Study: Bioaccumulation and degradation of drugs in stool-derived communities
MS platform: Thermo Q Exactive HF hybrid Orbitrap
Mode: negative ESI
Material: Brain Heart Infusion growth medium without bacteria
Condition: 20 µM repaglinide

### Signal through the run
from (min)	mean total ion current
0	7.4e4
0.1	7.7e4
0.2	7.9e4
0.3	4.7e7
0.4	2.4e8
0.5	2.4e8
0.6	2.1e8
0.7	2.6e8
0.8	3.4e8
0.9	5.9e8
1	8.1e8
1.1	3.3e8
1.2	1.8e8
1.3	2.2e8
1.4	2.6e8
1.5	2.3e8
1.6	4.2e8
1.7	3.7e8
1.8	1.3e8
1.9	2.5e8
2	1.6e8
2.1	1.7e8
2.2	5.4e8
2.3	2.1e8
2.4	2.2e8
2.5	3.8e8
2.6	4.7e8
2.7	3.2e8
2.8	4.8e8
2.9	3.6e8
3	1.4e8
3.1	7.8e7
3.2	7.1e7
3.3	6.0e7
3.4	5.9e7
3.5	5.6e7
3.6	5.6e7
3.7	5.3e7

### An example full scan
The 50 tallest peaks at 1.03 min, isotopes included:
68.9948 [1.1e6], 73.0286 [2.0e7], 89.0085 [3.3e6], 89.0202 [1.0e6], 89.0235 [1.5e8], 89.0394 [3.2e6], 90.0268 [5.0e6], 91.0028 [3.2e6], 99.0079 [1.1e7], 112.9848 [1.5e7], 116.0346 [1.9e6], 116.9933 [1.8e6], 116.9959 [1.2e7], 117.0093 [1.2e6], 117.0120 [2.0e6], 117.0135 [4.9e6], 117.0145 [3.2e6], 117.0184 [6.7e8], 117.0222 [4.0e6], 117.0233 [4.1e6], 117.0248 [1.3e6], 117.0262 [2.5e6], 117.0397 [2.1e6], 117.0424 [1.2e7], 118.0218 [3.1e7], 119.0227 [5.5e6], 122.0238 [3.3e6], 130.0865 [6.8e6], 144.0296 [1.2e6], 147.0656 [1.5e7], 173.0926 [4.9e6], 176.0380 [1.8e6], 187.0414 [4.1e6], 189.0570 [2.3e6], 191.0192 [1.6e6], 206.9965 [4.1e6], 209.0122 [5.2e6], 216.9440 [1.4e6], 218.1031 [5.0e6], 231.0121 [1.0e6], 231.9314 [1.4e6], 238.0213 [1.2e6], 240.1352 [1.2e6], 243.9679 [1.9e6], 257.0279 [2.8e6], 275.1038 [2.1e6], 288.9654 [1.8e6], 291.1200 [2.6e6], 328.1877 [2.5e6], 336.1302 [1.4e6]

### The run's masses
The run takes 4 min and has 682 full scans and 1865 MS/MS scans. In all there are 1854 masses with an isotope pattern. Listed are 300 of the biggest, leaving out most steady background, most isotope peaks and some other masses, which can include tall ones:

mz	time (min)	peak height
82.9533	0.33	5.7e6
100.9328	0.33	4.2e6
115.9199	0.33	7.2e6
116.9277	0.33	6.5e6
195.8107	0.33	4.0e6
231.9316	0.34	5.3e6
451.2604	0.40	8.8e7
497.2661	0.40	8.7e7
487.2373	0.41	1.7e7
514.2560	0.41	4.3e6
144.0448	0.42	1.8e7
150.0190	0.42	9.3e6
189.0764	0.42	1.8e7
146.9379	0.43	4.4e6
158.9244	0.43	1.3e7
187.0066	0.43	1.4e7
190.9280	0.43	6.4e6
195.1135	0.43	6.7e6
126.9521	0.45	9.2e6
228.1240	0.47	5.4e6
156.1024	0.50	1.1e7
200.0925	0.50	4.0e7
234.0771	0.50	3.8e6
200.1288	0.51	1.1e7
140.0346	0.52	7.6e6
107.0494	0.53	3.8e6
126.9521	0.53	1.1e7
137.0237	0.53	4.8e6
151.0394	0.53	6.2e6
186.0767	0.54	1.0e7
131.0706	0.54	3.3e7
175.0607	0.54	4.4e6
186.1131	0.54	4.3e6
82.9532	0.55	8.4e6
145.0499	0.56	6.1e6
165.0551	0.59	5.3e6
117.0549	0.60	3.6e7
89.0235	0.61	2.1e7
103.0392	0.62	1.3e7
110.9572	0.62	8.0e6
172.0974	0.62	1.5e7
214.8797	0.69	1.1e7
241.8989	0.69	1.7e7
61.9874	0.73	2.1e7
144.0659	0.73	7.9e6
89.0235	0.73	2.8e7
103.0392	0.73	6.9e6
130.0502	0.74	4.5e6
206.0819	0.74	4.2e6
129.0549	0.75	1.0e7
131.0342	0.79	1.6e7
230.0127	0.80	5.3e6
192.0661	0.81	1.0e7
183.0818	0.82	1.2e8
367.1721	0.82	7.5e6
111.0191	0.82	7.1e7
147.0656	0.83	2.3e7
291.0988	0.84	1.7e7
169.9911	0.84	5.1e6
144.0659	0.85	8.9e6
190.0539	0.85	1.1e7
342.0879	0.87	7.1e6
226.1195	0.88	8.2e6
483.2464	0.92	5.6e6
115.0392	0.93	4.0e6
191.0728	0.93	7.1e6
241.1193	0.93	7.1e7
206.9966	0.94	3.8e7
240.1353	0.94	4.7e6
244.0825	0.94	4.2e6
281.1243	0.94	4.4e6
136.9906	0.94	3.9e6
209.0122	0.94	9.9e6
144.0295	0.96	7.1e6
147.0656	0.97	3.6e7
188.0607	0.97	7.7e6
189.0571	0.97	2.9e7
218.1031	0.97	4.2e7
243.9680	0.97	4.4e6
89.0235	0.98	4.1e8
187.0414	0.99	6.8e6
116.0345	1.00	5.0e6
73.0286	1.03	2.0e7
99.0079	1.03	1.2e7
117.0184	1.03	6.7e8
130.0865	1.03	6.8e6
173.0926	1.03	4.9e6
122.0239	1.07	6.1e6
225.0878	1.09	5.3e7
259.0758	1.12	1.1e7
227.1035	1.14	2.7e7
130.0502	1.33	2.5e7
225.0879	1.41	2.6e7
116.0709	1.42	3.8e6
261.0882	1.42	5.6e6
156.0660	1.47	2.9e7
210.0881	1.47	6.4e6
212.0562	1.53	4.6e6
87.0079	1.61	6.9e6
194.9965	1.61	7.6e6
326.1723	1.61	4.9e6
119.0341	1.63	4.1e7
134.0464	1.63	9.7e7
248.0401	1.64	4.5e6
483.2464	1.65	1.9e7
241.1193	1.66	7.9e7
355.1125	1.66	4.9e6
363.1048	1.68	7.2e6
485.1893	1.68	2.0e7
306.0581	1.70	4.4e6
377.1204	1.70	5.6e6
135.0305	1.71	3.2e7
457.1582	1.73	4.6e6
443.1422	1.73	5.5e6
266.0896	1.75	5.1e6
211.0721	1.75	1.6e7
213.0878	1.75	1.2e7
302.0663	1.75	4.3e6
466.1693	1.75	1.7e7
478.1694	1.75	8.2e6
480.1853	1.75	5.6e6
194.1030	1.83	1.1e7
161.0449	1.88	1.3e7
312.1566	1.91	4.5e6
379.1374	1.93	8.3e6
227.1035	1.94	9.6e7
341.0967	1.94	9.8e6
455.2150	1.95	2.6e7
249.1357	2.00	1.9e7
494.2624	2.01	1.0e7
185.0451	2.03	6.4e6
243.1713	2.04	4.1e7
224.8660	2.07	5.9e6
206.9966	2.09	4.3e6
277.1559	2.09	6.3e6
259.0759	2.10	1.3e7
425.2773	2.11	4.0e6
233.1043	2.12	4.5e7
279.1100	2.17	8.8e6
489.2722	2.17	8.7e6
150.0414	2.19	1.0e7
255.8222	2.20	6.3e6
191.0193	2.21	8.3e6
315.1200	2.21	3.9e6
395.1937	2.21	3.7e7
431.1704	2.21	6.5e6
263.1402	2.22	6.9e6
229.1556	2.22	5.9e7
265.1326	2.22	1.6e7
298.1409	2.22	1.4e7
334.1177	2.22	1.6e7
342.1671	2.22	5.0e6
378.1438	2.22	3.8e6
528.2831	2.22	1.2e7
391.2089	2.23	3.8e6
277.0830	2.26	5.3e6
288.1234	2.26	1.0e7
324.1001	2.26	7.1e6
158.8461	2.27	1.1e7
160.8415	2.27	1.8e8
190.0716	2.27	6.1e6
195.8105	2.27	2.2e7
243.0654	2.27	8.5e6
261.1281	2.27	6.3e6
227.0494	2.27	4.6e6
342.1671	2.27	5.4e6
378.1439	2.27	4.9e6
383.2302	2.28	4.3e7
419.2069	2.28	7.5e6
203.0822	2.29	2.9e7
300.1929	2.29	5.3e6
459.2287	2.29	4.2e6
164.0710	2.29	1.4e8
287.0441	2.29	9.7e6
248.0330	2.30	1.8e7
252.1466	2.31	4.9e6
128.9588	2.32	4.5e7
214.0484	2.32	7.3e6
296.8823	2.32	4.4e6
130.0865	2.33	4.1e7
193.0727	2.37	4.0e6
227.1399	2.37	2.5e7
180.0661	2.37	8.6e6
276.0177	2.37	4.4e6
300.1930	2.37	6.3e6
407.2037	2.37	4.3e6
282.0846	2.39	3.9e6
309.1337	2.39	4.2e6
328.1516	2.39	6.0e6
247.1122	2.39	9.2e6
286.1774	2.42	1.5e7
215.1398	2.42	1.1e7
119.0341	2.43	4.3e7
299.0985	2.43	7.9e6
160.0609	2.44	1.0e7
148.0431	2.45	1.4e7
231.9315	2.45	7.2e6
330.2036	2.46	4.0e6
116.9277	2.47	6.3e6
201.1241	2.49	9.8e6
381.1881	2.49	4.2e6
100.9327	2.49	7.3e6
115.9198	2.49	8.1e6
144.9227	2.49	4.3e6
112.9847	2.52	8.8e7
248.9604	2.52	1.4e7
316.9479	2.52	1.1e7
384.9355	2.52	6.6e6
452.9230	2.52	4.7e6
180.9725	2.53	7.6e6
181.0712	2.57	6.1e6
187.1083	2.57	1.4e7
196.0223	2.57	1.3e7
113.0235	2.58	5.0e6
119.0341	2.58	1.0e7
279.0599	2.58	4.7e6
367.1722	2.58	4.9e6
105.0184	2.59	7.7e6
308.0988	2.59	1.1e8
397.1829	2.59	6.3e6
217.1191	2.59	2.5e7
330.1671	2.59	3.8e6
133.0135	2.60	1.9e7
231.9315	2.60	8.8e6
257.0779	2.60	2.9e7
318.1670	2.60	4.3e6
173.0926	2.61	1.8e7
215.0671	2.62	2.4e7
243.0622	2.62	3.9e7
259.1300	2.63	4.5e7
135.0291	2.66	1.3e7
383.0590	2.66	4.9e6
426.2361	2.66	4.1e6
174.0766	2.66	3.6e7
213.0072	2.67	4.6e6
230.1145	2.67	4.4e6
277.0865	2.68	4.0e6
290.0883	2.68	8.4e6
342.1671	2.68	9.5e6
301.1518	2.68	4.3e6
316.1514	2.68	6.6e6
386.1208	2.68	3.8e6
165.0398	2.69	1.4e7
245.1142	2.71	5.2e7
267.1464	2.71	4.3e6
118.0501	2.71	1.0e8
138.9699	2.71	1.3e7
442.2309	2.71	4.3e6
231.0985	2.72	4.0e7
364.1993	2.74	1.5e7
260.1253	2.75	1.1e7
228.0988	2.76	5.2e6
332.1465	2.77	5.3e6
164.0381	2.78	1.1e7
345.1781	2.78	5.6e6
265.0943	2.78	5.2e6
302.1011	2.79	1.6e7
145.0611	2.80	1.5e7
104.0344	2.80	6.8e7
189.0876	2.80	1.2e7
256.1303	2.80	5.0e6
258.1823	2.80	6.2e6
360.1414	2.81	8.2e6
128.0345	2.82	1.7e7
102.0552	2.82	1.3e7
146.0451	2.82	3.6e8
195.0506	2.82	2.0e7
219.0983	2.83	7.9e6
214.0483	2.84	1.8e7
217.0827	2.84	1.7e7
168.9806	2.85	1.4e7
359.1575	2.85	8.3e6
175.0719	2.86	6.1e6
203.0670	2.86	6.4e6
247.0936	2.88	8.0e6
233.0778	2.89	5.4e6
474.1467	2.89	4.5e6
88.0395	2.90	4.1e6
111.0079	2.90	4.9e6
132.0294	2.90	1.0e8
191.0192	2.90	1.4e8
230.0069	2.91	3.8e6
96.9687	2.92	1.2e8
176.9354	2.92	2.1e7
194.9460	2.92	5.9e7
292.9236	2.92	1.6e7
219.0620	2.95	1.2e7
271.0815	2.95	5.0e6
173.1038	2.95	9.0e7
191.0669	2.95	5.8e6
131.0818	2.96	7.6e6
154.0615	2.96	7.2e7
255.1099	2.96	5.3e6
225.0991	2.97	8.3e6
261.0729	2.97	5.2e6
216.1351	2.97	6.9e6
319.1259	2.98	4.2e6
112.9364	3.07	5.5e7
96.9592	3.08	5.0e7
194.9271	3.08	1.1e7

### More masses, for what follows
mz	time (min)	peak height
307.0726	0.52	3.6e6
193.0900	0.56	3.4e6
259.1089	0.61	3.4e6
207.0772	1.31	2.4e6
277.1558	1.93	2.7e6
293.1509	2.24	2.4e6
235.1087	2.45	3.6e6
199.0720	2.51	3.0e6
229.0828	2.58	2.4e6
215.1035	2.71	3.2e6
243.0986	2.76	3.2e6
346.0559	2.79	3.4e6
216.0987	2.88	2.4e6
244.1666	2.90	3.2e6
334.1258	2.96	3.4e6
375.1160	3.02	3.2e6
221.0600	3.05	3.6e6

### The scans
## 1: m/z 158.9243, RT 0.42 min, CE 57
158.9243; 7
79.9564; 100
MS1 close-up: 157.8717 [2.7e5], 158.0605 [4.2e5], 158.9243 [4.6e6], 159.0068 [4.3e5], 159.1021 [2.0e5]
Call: [M-H]- of CH4O3S3; best candidate, uncertain: (sulfodisulfanyl)methane, CSSS(=O)(=O)O. This scan alone may not settle the call. Estimated probability 0.69.
Structure candidates for CH4O3S3 [M-H]-, most likely first:
(sulfodisulfanyl)methane, CSSS(=O)(=O)O (69%)
something else (31%)

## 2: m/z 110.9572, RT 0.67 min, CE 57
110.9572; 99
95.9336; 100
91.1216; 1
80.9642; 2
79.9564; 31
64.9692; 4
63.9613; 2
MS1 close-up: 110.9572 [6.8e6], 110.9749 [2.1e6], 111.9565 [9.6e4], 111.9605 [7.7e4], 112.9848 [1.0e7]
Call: [M-H]- of CH4O2S2; best candidate, uncertain: (sulfanylsulfonyl)methane, CS(=O)(=O)S. Estimated probability 0.53. Likely class: Sulfonyls.
Structure candidates for CH4O2S2 [M-H]-, most likely first:
(sulfanylsulfonyl)methane, CS(=O)(=O)S (53%)
sulfinosulfanylmethane, CSS(=O)O (14%)
something else (33%)

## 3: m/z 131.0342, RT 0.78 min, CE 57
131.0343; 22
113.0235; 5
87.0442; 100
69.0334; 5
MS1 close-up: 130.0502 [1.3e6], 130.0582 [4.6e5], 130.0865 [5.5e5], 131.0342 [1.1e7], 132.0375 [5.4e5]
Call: [M-H]- of C5H8O4; best candidate, uncertain: Glutaric acid, O=C(O)CCCC(=O)O. Estimated probability 0.65.
Structure candidates for C5H8O4 [M-H]-, most likely first:
Glutaric acid, O=C(O)CCCC(=O)O (65%)
Methylsuccinic acid, CC(CC(=O)O)C(=O)O (4%)
2-hydroxy-2-methyl-3-oxobutanoic acid, CC(=O)C(C)(O)C(=O)O (3%)
something else (28%)
Peak formulas, by exact mass:
131.0343 C5H7O4- precursor
113.0235 C5H5O3-
87.0442 C4H7O2-
69.0334 C4H5O-

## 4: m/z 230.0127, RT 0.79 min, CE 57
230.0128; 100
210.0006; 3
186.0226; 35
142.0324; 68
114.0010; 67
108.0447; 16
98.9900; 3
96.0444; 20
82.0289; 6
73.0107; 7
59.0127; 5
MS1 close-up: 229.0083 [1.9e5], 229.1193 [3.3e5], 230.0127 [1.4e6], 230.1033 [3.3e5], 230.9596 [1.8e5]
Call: [M-H]- of C8H9NO5S; best candidate, uncertain: O=C(O)C1CSC2(C(=O)O)CCC(=O)N12. Estimated probability 0.54. Likely class: Carboxylic acids and derivatives.
Structure candidates for C8H9NO5S [M-H]-, most likely first:
O=C(O)C1CSC2(C(=O)O)CCC(=O)N12 (54%)
something else (46%)
Peak formulas, by exact mass:
230.0128 C8H8NO5S- precursor
186.0226 C7H8NO3S-
142.0324 C6H8NOS-
114.0010 C4H4NOS-
108.0447 C6H6NO-
98.9900 C4H3OS-
96.0444 C5H6NO-
82.0289 C4H4NO-
73.0107 C3H5S-
59.0127 C2H3O2-

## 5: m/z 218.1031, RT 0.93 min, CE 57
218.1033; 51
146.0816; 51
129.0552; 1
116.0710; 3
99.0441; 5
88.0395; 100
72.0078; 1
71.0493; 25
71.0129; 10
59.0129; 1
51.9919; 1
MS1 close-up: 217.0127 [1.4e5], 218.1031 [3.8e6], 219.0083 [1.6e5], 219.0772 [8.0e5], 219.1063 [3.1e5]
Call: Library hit: pantothenic acid; C9H17NO5; [M-H]-; C(=O)(NCCC(=O)O)C(O)C(C)(C)CO.
Peak formulas, by exact mass:
218.1033 C9H16NO5- precursor
146.0816 C6H12NO3- (piece *NC(=O)C(O)C(C)(C)CO)
129.0552 C6H9O3- (piece *C(=O)C(O)C(C)(C)CO)
116.0710 C5H10NO2-
99.0441 C5H7O2-
88.0395 C3H6NO2-
71.0493 C4H7O- (piece *C(C)(C)CO)
71.0129 C3H3O2-
59.0129 C2H3O2- acetate or sugar cross-ring ion

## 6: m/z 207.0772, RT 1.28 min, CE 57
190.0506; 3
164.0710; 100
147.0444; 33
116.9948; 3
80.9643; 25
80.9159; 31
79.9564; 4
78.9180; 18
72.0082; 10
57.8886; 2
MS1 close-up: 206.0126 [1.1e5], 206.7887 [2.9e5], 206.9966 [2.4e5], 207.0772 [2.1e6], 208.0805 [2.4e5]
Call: Likely N-carbamoylphenylalanine, NC(=O)NC(Cc1ccccc1)C(=O)O (C10H12N2O3, [M-H]-). Estimated probability 0.77. Likely class: Carboxylic acids and derivatives.
Structure candidates for C10H12N2O3 [M-H]-, most likely first:
N-carbamoylphenylalanine, NC(=O)NC(Cc1ccccc1)C(=O)O (77%)
something else (23%)
Peak formulas, by exact mass:
164.0710 C9H10NO2-
147.0444 C9H7O2- (piece *C(Cc1ccccc1)C(=O)O)
72.0082 C2H2NO2-

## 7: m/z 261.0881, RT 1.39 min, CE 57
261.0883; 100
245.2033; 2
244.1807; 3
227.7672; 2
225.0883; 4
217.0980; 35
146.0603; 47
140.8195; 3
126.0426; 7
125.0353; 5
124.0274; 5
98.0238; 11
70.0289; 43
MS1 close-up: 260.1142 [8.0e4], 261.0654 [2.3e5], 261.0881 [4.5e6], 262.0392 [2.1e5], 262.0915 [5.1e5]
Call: [M-H]- of C13H14N2O4; a weak lead is O=C(O)CC1NC(=O)C(Cc2ccccc2)NC1=O or something close to it. Estimated probability 0.67. Likely class: Carboxylic acids and derivatives.
Peak formulas, by exact mass:
261.0883 C13H13N2O4- precursor
217.0980 C12H13N2O2-
146.0603 C9H8NO-
125.0353 C5H5N2O2-
98.0238 C4H4NO2-
70.0289 C3H4NO-

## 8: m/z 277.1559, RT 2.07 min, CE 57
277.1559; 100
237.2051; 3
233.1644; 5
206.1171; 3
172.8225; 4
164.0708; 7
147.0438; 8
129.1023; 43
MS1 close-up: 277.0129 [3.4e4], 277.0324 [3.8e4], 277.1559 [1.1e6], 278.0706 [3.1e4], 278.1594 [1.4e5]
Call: [M-H]- of C15H22N2O3: H-Ile-Phe, CCC(C)C(N)C(=O)NC(Cc1ccccc1)C(=O)O, or an isomer much like it. Estimated probability 0.95.
Peak formulas, by exact mass:
277.1559 C15H21N2O3- precursor
233.1644 C14H21N2O-
206.1171 C12H16NO2-
164.0708 C9H10NO2-
147.0438 C9H7O2-
129.1023 C6H13N2O-

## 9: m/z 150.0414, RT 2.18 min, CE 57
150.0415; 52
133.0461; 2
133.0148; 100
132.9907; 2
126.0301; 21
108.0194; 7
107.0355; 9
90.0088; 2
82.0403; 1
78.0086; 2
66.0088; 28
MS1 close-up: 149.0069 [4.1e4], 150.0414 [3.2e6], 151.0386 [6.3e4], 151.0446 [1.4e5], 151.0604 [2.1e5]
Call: Putatively guanine (C5H5N5O, [M-H]-): N=c1nc(O)c2nc[nH]c2[nH]1.
Peak formulas, by exact mass:
150.0415 C5H4N5O- precursor
108.0194 C4H2N3O-
107.0355 C4H3N4-
90.0088 C4N3-
82.0403 C3H4N3-
78.0086 C3N3-

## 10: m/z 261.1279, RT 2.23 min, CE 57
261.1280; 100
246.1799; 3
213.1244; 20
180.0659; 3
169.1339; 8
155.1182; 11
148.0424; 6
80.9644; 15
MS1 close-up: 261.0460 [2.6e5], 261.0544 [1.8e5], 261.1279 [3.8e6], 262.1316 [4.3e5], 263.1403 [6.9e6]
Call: [M-H]- of C11H22N2O3S; a weak lead is Leu-met, CSCCC(NC(=O)C(N)CC(C)C)C(=O)O or something close to it. Estimated probability 0.54. Likely class: Carboxylic acids and derivatives.
Structure candidates for C11H22N2O3S [M-H]-, most likely first:
H-Ile-Met-OH, CCC(C)C(N)C(=O)NC(CCSC)C(=O)O (18%)
Leu-met, CSCCC(NC(=O)C(N)CC(C)C)C(=O)O (18%)
something else (64%)
Peak formulas, by exact mass:
261.1280 C11H21N2O3S- precursor
213.1244 C10H17N2O3-
169.1339 C9H17N2O-
155.1182 C8H15N2O-
148.0424 C5H10NO2S-
80.9644 HO3S-

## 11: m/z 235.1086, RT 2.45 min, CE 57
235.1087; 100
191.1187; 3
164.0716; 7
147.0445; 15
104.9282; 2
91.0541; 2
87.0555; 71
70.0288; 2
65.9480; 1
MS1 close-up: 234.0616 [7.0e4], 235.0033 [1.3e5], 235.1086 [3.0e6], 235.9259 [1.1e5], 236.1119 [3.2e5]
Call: C12H16N2O3, seen as [M-H]-. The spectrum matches Ala-phe, CC(N)C(=O)NC(Cc1ccccc1)C(=O)O (MSI level 2). Compound class: Organic acids and derivatives / Carboxylic acids and derivatives.
Peak formulas, by exact mass:
235.1087 C12H15N2O3- precursor
191.1187 C11H15N2O-
164.0716 C9H10NO2- (piece *NC(Cc1ccccc1)C(=O)O)
147.0445 C9H7O2- (piece *C(Cc1ccccc1)C(=O)O)
91.0541 C7H7- (piece *Cc1ccccc1)
87.0555 C3H7N2O-

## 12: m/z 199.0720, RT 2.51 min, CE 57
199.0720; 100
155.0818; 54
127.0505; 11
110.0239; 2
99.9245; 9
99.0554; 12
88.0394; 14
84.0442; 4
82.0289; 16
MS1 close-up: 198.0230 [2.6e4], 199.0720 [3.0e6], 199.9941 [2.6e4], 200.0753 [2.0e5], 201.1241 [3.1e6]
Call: [M-H]- of C8H12N2O4; probably 2-[[(2S)-5-oxopyrrolidine-2-carbonyl]amino]propanoic acid, CC(NC(=O)C1CCC(=O)N1)C(=O)O or a near isomer. Estimated probability 0.73. Likely class: Carboxylic acids and derivatives.
Peak formulas, by exact mass:
199.0720 C8H11N2O4- precursor
155.0818 C7H11N2O2-
127.0505 C5H7N2O2-
110.0239 C5H4NO2-
99.0554 C4H7N2O-
88.0394 C3H6NO2-
84.0442 C4H6NO-
82.0289 C4H4NO-

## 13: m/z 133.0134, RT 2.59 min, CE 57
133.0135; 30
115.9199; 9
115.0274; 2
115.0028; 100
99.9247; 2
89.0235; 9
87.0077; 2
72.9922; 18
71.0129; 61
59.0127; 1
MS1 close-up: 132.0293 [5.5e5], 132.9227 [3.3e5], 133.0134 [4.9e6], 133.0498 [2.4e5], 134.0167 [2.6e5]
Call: Malic acid, C4H6O5, [M-H]-, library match (level 2). SMILES O=C(O)CC(O)C(=O)O. Class: Hydroxy acids and derivatives.
Peak formulas, by exact mass:
133.0135 C4H5O5- precursor
115.0028 C4H3O4-
89.0235 C3H5O3-
87.0077 C3H3O3-
72.9922 C2HO3-
71.0129 C3H3O2-

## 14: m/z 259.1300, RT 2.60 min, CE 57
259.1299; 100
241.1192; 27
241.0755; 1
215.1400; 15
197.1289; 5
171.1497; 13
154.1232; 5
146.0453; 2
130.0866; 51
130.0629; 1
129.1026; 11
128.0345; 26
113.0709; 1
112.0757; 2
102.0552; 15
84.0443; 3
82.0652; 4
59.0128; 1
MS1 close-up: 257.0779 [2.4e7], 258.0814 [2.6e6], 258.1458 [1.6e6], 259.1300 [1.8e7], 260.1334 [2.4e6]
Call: [M-H]- of C11H20N2O5; a weak lead is Leu-Glu, CC(C)CC(N)C(=O)NC(CCC(=O)O)C(=O)O or something close to it. Estimated probability 0.69. Likely class: Carboxylic acids and derivatives.
Structure candidates for C11H20N2O5 [M-H]-, most likely first:
Leu-Glu, CC(C)CC(N)C(=O)NC(CCC(=O)O)C(=O)O (10%)
Isoleucylglutamate, CCC(C)C(N)C(=O)NC(CCC(=O)O)C(=O)O (7%)
something else (83%)
Peak formulas, by exact mass:
259.1299 C11H19N2O5- precursor
241.1192 C11H17N2O4-
215.1400 C10H19N2O3-
197.1289 C10H17N2O2-
171.1497 C9H19N2O-
154.1232 C9H16NO-
130.0866 C6H12NO2-
129.1026 C6H13N2O-
128.0345 C5H6NO3-
102.0552 C4H8NO2-
84.0443 C4H6NO-
82.0652 C5H8N-

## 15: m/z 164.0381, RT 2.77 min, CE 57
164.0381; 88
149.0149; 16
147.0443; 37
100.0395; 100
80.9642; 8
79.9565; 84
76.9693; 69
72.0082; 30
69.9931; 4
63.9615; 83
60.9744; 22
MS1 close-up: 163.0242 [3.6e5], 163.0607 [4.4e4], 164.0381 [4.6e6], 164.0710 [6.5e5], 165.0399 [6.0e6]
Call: Level 2: Methionine sulfoxide | C5H11NO3S | [M-H]- | CS(=O)CCC(N)C(=O)O.
Peak formulas, by exact mass:
164.0381 C5H10NO3S- precursor
100.0395 C4H6NO2- (piece *CCC(N)C(=O)O)
80.9642 HO3S-
76.9693 CHO2S-
72.0082 C2H2NO2-
60.9744 CHOS-

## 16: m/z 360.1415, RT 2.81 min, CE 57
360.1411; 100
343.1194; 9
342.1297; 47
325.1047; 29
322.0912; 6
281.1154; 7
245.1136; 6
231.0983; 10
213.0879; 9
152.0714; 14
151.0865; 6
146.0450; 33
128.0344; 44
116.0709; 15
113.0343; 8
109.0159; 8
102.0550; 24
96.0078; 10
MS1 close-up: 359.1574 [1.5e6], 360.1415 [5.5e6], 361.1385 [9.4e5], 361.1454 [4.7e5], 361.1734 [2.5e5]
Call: [M-H]- of C14H23N3O8; probably Asp-Val-Glu, CC(C)C(NC(=O)C(N)CC(=O)O)C(=O)NC(CCC(=O)O)C(=O)O or a near isomer. Estimated probability 0.70. Likely class: Polypeptides.
Peak formulas, by exact mass:
360.1411 C14H22N3O8- precursor
342.1297 C14H20N3O7-
325.1047 C14H17N2O7-
245.1136 C10H17N2O5-
231.0983 C9H15N2O5-
213.0879 C9H13N2O4-
152.0714 C8H10NO2-
151.0865 C8H11N2O-
146.0450 C5H8NO4-
128.0344 C5H6NO3-
116.0709 C5H10NO2-
113.0343 C4H5N2O2-
102.0550 C4H8NO2-
96.0078 C4H2NO2-

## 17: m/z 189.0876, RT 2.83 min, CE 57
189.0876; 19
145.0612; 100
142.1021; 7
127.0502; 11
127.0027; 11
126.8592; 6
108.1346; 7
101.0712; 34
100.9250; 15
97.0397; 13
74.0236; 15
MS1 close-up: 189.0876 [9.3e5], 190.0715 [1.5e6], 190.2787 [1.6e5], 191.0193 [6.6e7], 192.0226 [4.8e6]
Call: [M-H]- of C7H14N2O4; a weak lead is alanyl-threonine, CC(N)C(=O)NC(C(=O)O)C(C)O or something close to it. Estimated probability 0.66. Likely class: Carboxylic acids and derivatives.
Peak formulas, by exact mass:
189.0876 C7H13N2O4- precursor
145.0612 C5H9N2O3-
127.0502 C5H7N2O2-
101.0712 C4H9N2O-
97.0397 C4H5N2O-
74.0236 C2H4NO2-

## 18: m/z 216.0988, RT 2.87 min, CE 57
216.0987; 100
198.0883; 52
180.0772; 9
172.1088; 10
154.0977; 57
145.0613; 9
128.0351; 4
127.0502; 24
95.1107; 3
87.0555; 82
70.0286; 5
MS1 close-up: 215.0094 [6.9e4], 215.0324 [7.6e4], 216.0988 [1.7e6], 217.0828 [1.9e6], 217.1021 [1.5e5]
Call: Alanyl-l-glutamine, C8H15N3O4, [M-H]-, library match (level 2). SMILES CC(N)C(=O)NC(CCC(N)=O)C(=O)O. (Organic acids and derivatives > Carboxylic acids and derivatives).
Peak formulas, by exact mass:
216.0987 C8H14N3O4- precursor
198.0883 C8H12N3O3-
180.0772 C8H10N3O2-
172.1088 C7H14N3O2-
154.0977 C7H12N3O-
145.0613 C5H9N2O3-
127.0502 C5H7N2O2-
87.0555 C3H7N2O-

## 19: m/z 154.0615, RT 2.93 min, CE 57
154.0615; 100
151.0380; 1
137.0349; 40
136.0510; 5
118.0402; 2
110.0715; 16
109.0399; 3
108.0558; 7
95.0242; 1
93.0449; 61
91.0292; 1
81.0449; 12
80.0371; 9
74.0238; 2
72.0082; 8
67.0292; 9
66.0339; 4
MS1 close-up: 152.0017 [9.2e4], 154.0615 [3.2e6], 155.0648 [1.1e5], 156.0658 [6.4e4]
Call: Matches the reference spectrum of histidine. Formula C6H9N3O2, ion [M-H]-, structure C(=O)(O)C(N)Cc1cnc[nH]1.
Peak formulas, by exact mass:
154.0615 C6H8N3O2- precursor
137.0349 C6H5N2O2-
136.0510 C6H6N3O-
118.0402 C6H4N3-
110.0715 C5H8N3-
109.0399 C5H5N2O-
108.0558 C5H6N3-
93.0449 C5H5N2-
81.0449 C4H5N2- (piece *Cc1cnc[nH]1)
74.0238 C2H4NO2- glycinate
72.0082 C2H2NO2-
67.0292 C3H3N2-
66.0339 C4H4N-

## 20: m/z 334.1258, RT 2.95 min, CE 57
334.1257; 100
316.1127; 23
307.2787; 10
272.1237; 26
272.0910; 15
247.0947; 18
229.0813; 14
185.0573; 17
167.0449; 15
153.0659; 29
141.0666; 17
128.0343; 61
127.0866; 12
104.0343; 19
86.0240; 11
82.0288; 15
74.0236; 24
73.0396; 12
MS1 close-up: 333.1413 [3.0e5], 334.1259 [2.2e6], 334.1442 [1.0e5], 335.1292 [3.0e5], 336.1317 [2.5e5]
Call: [M-H]- of C12H21N3O8; a weak lead is Thr-Glu-Ser, CC(O)C(N)C(=O)NC(CCC(=O)O)C(=O)NC(CO)C(=O)O or something close to it. Estimated probability 0.57. Likely class: Polypeptides.
Peak formulas, by exact mass:
334.1257 C12H20N3O8- precursor
316.1127 C12H18N3O7-
272.1237 C11H18N3O5-
229.0813 C9H13N2O5-
167.0449 C7H7N2O3-
153.0659 C7H9N2O2-
141.0666 C6H9N2O2-
128.0343 C5H6NO3-
127.0866 C6H11N2O-
104.0343 C3H6NO3-
86.0240 C3H4NO2-
82.0288 C4H4NO-
74.0236 C2H4NO2-
73.0396 C2H5N2O-

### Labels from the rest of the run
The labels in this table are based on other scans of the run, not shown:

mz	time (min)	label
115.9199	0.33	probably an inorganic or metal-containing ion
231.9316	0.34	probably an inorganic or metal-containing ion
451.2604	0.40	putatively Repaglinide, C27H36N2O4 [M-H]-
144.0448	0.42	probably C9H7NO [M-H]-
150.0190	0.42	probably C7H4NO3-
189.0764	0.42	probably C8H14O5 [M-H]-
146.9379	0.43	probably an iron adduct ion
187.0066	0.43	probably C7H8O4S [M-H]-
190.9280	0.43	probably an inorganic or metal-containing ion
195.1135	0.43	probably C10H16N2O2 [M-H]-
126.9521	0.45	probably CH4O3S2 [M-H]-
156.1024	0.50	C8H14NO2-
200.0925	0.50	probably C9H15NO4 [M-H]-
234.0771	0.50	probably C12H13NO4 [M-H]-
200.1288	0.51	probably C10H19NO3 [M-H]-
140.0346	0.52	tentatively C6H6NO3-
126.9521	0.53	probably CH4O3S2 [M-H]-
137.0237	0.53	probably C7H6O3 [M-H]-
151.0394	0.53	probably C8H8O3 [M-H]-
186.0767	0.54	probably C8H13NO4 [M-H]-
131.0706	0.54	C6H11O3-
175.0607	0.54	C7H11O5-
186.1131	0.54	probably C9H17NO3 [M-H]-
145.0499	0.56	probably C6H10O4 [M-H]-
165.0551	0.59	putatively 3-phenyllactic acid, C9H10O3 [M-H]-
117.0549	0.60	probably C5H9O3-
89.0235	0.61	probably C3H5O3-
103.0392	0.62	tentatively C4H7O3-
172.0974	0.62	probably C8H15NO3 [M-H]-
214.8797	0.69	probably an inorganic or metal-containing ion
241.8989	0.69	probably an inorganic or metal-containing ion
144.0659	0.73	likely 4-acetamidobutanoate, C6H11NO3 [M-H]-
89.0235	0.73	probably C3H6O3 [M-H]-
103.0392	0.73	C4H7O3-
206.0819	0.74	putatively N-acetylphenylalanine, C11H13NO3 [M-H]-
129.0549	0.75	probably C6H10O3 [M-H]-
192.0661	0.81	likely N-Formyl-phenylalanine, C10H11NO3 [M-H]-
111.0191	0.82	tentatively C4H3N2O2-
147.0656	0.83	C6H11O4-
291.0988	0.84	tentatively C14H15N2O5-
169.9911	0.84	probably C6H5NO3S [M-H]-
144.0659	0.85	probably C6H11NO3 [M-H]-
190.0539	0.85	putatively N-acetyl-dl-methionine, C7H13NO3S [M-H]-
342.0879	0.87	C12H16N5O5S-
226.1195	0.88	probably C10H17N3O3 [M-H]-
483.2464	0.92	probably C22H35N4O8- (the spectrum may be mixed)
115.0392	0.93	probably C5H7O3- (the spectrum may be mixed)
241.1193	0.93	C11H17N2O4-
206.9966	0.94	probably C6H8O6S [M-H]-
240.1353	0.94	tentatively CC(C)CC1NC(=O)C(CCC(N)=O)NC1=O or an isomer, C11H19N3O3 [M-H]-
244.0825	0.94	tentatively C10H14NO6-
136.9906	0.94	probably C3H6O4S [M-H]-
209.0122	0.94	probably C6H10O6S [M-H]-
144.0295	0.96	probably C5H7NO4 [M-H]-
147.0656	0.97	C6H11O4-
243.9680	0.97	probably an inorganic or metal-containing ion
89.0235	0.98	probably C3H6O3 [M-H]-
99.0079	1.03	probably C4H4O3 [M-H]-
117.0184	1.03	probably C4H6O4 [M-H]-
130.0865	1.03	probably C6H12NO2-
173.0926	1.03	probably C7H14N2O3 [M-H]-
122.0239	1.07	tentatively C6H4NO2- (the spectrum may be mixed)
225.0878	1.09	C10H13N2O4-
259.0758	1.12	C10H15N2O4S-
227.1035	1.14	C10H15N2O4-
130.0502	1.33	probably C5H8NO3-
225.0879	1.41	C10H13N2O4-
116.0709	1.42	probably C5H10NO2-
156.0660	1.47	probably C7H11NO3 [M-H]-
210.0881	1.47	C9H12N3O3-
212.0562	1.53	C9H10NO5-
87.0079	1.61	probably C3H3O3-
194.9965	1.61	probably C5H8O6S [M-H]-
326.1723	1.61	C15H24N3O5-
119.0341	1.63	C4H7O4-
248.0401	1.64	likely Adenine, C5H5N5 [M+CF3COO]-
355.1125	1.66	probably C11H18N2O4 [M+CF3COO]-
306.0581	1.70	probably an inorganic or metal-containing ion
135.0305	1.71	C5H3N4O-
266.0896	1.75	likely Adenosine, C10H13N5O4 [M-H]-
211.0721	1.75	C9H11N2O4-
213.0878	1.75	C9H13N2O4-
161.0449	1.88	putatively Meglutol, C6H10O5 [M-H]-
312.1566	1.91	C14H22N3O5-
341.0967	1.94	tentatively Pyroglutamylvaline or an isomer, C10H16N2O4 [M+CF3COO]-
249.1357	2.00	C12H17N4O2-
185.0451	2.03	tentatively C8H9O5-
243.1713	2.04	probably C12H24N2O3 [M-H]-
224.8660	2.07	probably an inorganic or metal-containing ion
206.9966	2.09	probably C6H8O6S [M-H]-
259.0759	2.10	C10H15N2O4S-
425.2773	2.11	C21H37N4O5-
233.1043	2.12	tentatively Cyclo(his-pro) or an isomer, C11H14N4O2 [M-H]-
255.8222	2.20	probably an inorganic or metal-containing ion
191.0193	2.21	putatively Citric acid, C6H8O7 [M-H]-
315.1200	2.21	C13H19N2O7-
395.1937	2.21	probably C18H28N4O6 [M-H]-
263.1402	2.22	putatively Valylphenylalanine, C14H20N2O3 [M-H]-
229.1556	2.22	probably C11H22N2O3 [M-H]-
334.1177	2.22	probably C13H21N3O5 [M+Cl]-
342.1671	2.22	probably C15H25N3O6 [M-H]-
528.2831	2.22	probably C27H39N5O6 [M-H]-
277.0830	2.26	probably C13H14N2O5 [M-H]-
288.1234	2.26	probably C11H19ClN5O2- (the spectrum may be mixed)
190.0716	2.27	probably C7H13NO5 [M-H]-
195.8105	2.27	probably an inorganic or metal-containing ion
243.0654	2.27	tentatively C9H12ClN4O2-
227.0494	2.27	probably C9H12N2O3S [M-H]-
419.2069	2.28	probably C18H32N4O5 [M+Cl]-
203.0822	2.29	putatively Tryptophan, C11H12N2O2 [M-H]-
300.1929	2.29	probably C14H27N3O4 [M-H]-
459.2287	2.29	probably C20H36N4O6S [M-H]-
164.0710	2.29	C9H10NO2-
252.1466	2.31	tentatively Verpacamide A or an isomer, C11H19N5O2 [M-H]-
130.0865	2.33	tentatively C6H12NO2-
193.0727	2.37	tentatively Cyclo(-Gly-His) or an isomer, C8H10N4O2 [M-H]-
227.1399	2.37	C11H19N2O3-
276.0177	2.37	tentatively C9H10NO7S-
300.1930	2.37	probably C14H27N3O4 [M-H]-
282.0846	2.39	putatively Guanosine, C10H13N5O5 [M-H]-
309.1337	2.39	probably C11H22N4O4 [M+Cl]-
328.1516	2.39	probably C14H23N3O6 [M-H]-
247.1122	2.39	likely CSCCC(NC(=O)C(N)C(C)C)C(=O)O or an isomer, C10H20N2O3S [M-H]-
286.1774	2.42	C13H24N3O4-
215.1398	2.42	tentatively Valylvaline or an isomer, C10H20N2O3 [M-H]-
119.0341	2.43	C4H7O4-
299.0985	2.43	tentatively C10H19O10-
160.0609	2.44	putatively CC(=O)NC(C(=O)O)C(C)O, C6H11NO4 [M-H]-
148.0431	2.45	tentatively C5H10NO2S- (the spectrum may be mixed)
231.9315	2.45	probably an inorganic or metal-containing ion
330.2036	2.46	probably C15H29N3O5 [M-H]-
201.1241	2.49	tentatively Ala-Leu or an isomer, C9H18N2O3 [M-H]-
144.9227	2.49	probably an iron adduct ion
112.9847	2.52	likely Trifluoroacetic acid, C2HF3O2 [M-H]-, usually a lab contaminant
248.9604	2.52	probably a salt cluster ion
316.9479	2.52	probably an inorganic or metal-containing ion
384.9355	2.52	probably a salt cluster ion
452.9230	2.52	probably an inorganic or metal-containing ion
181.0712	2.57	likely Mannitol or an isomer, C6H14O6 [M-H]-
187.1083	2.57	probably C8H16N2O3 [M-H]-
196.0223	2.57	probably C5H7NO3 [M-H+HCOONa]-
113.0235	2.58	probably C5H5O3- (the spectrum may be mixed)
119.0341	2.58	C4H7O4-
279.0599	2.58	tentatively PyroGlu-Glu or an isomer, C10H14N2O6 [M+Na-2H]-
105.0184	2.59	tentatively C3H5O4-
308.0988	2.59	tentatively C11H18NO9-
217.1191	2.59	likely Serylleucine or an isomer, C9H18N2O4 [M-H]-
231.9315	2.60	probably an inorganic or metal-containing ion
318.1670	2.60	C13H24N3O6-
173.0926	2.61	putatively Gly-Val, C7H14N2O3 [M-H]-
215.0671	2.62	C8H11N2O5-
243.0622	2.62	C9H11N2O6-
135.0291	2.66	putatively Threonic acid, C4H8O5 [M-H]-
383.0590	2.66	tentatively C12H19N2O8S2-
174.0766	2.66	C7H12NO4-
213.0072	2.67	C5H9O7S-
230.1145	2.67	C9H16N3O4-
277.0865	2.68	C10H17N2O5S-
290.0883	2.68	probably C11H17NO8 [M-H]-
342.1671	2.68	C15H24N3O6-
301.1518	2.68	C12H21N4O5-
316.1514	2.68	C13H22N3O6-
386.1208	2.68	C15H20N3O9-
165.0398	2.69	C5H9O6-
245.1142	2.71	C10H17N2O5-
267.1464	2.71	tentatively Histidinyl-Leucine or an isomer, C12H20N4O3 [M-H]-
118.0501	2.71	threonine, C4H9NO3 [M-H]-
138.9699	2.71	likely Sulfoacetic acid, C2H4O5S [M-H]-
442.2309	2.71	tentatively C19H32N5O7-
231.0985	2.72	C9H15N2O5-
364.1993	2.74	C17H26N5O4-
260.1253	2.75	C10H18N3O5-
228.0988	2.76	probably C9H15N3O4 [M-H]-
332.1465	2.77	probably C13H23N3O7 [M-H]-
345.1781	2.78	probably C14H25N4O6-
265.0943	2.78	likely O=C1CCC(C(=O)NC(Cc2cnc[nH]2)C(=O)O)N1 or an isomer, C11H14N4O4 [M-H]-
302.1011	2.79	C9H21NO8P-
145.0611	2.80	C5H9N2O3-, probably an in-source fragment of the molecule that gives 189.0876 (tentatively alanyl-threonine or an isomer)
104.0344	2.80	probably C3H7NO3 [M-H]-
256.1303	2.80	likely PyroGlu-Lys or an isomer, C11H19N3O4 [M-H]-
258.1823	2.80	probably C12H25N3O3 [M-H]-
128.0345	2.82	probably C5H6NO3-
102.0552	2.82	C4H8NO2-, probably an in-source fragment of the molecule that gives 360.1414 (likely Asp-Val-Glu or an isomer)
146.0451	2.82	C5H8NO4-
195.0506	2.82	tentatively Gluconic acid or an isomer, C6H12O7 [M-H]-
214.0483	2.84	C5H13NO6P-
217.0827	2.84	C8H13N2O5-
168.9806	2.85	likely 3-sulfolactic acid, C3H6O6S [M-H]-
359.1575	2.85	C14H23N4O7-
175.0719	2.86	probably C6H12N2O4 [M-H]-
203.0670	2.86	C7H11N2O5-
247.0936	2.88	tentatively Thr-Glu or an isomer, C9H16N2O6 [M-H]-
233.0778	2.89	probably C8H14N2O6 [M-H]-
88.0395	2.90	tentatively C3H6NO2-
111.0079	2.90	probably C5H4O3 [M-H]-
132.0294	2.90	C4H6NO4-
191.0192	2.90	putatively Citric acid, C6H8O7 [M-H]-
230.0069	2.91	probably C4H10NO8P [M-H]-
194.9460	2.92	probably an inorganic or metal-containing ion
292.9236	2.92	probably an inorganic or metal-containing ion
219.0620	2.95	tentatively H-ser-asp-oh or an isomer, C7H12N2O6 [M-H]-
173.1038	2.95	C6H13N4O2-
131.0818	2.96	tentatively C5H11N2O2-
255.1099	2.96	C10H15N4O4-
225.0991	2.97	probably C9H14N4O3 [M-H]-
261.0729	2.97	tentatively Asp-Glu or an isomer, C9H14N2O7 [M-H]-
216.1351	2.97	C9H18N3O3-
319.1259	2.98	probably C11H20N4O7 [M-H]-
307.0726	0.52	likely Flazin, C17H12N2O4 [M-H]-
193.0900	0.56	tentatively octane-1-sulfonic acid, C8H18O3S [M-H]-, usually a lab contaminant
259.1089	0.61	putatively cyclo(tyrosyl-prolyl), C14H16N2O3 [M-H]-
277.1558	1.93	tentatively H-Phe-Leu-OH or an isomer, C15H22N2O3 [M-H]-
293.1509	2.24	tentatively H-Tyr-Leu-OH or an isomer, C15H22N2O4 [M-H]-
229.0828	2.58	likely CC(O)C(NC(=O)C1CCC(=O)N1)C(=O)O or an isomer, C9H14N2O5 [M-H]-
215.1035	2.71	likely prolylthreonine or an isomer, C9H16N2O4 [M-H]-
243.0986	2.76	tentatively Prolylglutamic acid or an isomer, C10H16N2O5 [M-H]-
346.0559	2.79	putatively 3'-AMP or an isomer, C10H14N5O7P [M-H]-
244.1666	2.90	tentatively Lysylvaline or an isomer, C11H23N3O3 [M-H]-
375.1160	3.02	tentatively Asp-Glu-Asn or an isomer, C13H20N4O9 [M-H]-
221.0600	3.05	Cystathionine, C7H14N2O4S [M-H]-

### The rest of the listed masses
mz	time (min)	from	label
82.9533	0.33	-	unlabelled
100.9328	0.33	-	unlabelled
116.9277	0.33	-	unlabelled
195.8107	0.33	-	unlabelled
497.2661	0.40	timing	probably [M+HCOO]- of the molecule that gives 451.2604 (putatively Repaglinide)
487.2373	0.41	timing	probably [M+Cl]- of the molecule that gives 451.2604 (putatively Repaglinide)
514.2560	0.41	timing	probably [M+NO3]- of the molecule that gives 451.2604 (putatively Repaglinide)
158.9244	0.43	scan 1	tentatively (sulfodisulfanyl)methane, CH4O3S3 [M-H]-
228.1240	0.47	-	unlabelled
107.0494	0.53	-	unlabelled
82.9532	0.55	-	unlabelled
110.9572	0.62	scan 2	tentatively (sulfanylsulfonyl)methane, CH4O2S2 [M-H]-
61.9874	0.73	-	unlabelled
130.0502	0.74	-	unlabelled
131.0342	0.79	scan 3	tentatively Glutaric acid, C5H8O4 [M-H]-
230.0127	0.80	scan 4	tentatively O=C(O)C1CSC2(C(=O)O)CCC(=O)N12, C8H9NO5S [M-H]-
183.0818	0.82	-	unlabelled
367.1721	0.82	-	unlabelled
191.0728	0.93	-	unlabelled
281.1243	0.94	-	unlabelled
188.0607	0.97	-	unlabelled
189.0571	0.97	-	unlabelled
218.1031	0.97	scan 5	putatively pantothenic acid, C9H17NO5 [M-H]-
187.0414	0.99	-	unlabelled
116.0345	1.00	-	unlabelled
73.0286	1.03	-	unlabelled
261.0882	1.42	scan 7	tentatively O=C(O)CC1NC(=O)C(Cc2ccccc2)NC1=O or an isomer, C13H14N2O4 [M-H]-
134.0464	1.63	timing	probably [M-H]- of the molecule that gives 248.0401 (likely Adenine)
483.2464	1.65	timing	probably [2M-H]- of the molecule that gives 355.1125 (C11H18N2O4)
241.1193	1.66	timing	probably [M-H]- of the molecule that gives 355.1125 (C11H18N2O4)
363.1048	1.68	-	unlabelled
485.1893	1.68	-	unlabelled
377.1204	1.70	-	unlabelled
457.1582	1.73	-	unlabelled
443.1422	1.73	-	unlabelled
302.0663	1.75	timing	probably [M+Cl]- of the molecule that gives 266.0896 (likely Adenosine)
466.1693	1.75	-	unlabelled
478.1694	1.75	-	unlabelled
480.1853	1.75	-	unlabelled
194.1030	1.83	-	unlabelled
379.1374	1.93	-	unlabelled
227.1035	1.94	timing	probably [M-H]- of the molecule that gives 341.0967 (tentatively Pyroglutamylvaline or an isomer)
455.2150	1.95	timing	probably [2M-H]- of the molecule that gives 341.0967 (tentatively Pyroglutamylvaline or an isomer)
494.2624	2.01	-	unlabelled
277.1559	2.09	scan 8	H-Ile-Phe or an isomer, C15H22N2O3 [M-H]-
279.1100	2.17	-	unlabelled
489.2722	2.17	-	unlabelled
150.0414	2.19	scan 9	putatively guanine, C5H5N5O [M-H]-
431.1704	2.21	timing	probably [M+Cl]- of the molecule that gives 395.1937 (C18H28N4O6)
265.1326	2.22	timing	probably [M+Cl]- of the molecule that gives 229.1556 (C11H22N2O3)
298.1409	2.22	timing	probably [M-H]- of the molecule that gives 334.1177 (C13H21N3O5)
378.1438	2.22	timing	probably [M+Cl]- of the molecule that gives 342.1671 (C15H25N3O6)
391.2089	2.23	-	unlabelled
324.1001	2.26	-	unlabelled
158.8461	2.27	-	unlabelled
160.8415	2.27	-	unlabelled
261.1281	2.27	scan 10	tentatively Leu-met or an isomer, C11H22N2O3S [M-H]-
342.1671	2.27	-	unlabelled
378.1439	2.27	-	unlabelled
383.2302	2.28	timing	probably [M-H]- of the molecule that gives 419.2069 (C18H32N4O5)
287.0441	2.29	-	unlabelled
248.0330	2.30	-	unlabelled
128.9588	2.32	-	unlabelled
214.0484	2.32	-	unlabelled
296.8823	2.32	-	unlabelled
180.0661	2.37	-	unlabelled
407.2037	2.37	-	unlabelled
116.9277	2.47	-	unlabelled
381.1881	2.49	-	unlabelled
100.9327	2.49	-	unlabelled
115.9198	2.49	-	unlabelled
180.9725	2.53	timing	probably [M-H+HCOONa]- of the molecule that gives 112.9847 (likely Trifluoroacetic acid), usually a lab contaminant
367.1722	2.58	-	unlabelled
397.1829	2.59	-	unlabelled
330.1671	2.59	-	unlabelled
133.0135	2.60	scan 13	putatively Malic acid, C4H6O5 [M-H]-
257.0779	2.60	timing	probably [M-H]- of the molecule that gives 279.0599 (tentatively PyroGlu-Glu or an isomer)
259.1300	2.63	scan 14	tentatively Leu-Glu or an isomer, C11H20N2O5 [M-H]-
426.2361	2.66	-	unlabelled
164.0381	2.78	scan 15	putatively Methionine sulfoxide, C5H11NO3S [M-H]-
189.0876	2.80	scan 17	tentatively alanyl-threonine or an isomer, C7H14N2O4 [M-H]-
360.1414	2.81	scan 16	likely Asp-Val-Glu or an isomer, C14H23N3O8 [M-H]-
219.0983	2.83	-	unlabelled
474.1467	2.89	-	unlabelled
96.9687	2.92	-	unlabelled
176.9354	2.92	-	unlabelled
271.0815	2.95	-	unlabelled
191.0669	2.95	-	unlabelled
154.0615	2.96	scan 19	putatively histidine, C6H9N3O2 [M-H]-
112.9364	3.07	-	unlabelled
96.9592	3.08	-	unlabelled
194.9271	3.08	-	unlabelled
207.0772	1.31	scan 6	likely N-carbamoylphenylalanine, C10H12N2O3 [M-H]-
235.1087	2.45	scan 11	putatively Ala-phe, C12H16N2O3 [M-H]-
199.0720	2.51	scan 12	likely 2-[[(2S)-5-oxopyrrolidine-2-carbonyl]amino]propanoic acid or an isomer, C8H12N2O4 [M-H]-
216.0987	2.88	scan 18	putatively Alanyl-l-glutamine, C8H15N3O4 [M-H]-
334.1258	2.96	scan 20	tentatively Thr-Glu-Ser or an isomer, C12H21N3O8 [M-H]-

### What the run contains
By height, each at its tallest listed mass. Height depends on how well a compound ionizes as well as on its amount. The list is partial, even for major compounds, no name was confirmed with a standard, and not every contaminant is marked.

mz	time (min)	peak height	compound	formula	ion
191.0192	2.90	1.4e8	putatively Citric acid	C6H8O7	[M-H]-
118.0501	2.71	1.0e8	threonine	C4H9NO3	[M-H]-
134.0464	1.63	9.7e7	likely Adenine	C5H5N5	probably [M-H]-
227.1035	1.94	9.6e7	tentatively Pyroglutamylvaline or an isomer	C10H16N2O4	probably [M-H]-
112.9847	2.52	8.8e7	likely Trifluoroacetic acid, usually a lab contaminant	C2HF3O2	[M-H]-
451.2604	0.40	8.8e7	putatively Repaglinide	C27H36N2O4	[M-H]-
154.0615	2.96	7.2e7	putatively histidine	C6H9N3O2	[M-H]-
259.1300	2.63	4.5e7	tentatively Leu-Glu or an isomer	C11H20N2O5	[M-H]-
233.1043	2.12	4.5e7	tentatively Cyclo(his-pro) or an isomer	C11H14N4O2	[M-H]-
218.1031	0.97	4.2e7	putatively pantothenic acid	C9H17NO5	[M-H]-
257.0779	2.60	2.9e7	tentatively PyroGlu-Glu or an isomer	C10H14N2O6	probably [M-H]-
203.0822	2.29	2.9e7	putatively Tryptophan	C11H12N2O2	[M-H]-
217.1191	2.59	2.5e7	likely Serylleucine or an isomer	C9H18N2O4	[M-H]-
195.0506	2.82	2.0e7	tentatively Gluconic acid or an isomer	C6H12O7	[M-H]-
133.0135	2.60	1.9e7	putatively Malic acid	C4H6O5	[M-H]-
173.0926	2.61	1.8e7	putatively Gly-Val	C7H14N2O3	[M-H]-
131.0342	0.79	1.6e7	tentatively Glutaric acid	C5H8O4	[M-H]-
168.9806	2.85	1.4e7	likely 3-sulfolactic acid	C3H6O6S	[M-H]-
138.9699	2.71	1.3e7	likely Sulfoacetic acid	C2H4O5S	[M-H]-
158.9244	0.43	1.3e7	tentatively (sulfodisulfanyl)methane	CH4O3S3	[M-H]-
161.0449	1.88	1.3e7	putatively Meglutol	C6H10O5	[M-H]-
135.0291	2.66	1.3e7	putatively Threonic acid	C4H8O5	[M-H]-
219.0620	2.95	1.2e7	tentatively H-ser-asp-oh or an isomer	C7H12N2O6	[M-H]-
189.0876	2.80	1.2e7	tentatively alanyl-threonine or an isomer	C7H14N2O4	[M-H]-
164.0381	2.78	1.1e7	putatively Methionine sulfoxide	C5H11NO3S	[M-H]-
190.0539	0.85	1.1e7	putatively N-acetyl-dl-methionine	C7H13NO3S	[M-H]-
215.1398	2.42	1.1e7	tentatively Valylvaline or an isomer	C10H20N2O3	[M-H]-
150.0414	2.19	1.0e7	putatively guanine	C5H5N5O	[M-H]-
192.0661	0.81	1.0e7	likely N-Formyl-phenylalanine	C10H11NO3	[M-H]-
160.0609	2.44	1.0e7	putatively CC(=O)NC(C(=O)O)C(C)O	C6H11NO4	[M-H]-
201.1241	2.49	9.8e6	tentatively Ala-Leu or an isomer	C9H18N2O3	[M-H]-
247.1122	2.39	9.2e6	likely CSCCC(NC(=O)C(N)C(C)C)C(=O)O or an isomer	C10H20N2O3S	[M-H]-
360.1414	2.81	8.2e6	likely Asp-Val-Glu or an isomer	C14H23N3O8	[M-H]-
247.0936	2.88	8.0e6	tentatively Thr-Glu or an isomer	C9H16N2O6	[M-H]-
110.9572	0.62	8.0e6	tentatively (sulfanylsulfonyl)methane	CH4O2S2	[M-H]-
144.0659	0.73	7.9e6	likely 4-acetamidobutanoate	C6H11NO3	[M-H]-
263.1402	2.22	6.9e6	putatively Valylphenylalanine	C14H20N2O3	[M-H]-
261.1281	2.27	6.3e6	tentatively Leu-met or an isomer	C11H22N2O3S	[M-H]-
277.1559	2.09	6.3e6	H-Ile-Phe or an isomer	C15H22N2O3	[M-H]-
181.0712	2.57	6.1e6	likely Mannitol or an isomer	C6H14O6	[M-H]-
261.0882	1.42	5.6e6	tentatively O=C(O)CC1NC(=O)C(Cc2ccccc2)NC1=O or an isomer	C13H14N2O4	[M-H]-
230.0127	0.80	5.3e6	tentatively O=C(O)C1CSC2(C(=O)O)CCC(=O)N12	C8H9NO5S	[M-H]-
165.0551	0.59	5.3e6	putatively 3-phenyllactic acid	C9H10O3	[M-H]-
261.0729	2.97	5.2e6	tentatively Asp-Glu or an isomer	C9H14N2O7	[M-H]-
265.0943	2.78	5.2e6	likely O=C1CCC(C(=O)NC(Cc2cnc[nH]2)C(=O)O)N1 or an isomer	C11H14N4O4	[M-H]-
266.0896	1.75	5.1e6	likely Adenosine	C10H13N5O4	[M-H]-
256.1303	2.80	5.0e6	likely PyroGlu-Lys or an isomer	C11H19N3O4	[M-H]-
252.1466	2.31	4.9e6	tentatively Verpacamide A or an isomer	C11H19N5O2	[M-H]-
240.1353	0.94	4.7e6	tentatively CC(C)CC1NC(=O)C(CCC(N)=O)NC1=O or an isomer	C11H19N3O3	[M-H]-
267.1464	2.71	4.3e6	tentatively Histidinyl-Leucine or an isomer	C12H20N4O3	[M-H]-
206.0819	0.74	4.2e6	putatively N-acetylphenylalanine	C11H13NO3	[M-H]-
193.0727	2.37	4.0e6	tentatively Cyclo(-Gly-His) or an isomer	C8H10N4O2	[M-H]-
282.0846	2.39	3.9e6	putatively Guanosine	C10H13N5O5	[M-H]-
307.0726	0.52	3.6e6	likely Flazin	C17H12N2O4	[M-H]-
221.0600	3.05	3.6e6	Cystathionine	C7H14N2O4S	[M-H]-
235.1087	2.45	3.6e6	putatively Ala-phe	C12H16N2O3	[M-H]-
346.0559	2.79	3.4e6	putatively 3'-AMP or an isomer	C10H14N5O7P	[M-H]-
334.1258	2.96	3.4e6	tentatively Thr-Glu-Ser or an isomer	C12H21N3O8	[M-H]-
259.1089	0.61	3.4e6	putatively cyclo(tyrosyl-prolyl)	C14H16N2O3	[M-H]-
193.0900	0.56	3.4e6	tentatively octane-1-sulfonic acid, usually a lab contaminant	C8H18O3S	[M-H]-
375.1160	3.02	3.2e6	tentatively Asp-Glu-Asn or an isomer	C13H20N4O9	[M-H]-
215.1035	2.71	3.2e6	likely prolylthreonine or an isomer	C9H16N2O4	[M-H]-
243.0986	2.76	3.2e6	tentatively Prolylglutamic acid or an isomer	C10H16N2O5	[M-H]-
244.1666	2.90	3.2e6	tentatively Lysylvaline or an isomer	C11H23N3O3	[M-H]-
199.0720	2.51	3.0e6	likely 2-[[(2S)-5-oxopyrrolidine-2-carbonyl]amino]propanoic acid or an isomer	C8H12N2O4	[M-H]-
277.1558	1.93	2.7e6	tentatively H-Phe-Leu-OH or an isomer	C15H22N2O3	[M-H]-
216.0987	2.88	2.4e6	putatively Alanyl-l-glutamine	C8H15N3O4	[M-H]-
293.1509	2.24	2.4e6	tentatively H-Tyr-Leu-OH or an isomer	C15H22N2O4	[M-H]-
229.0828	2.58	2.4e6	likely CC(O)C(NC(=O)C1CCC(=O)N1)C(=O)O or an isomer	C9H14N2O5	[M-H]-
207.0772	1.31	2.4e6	likely N-carbamoylphenylalanine	C10H12N2O3	[M-H]-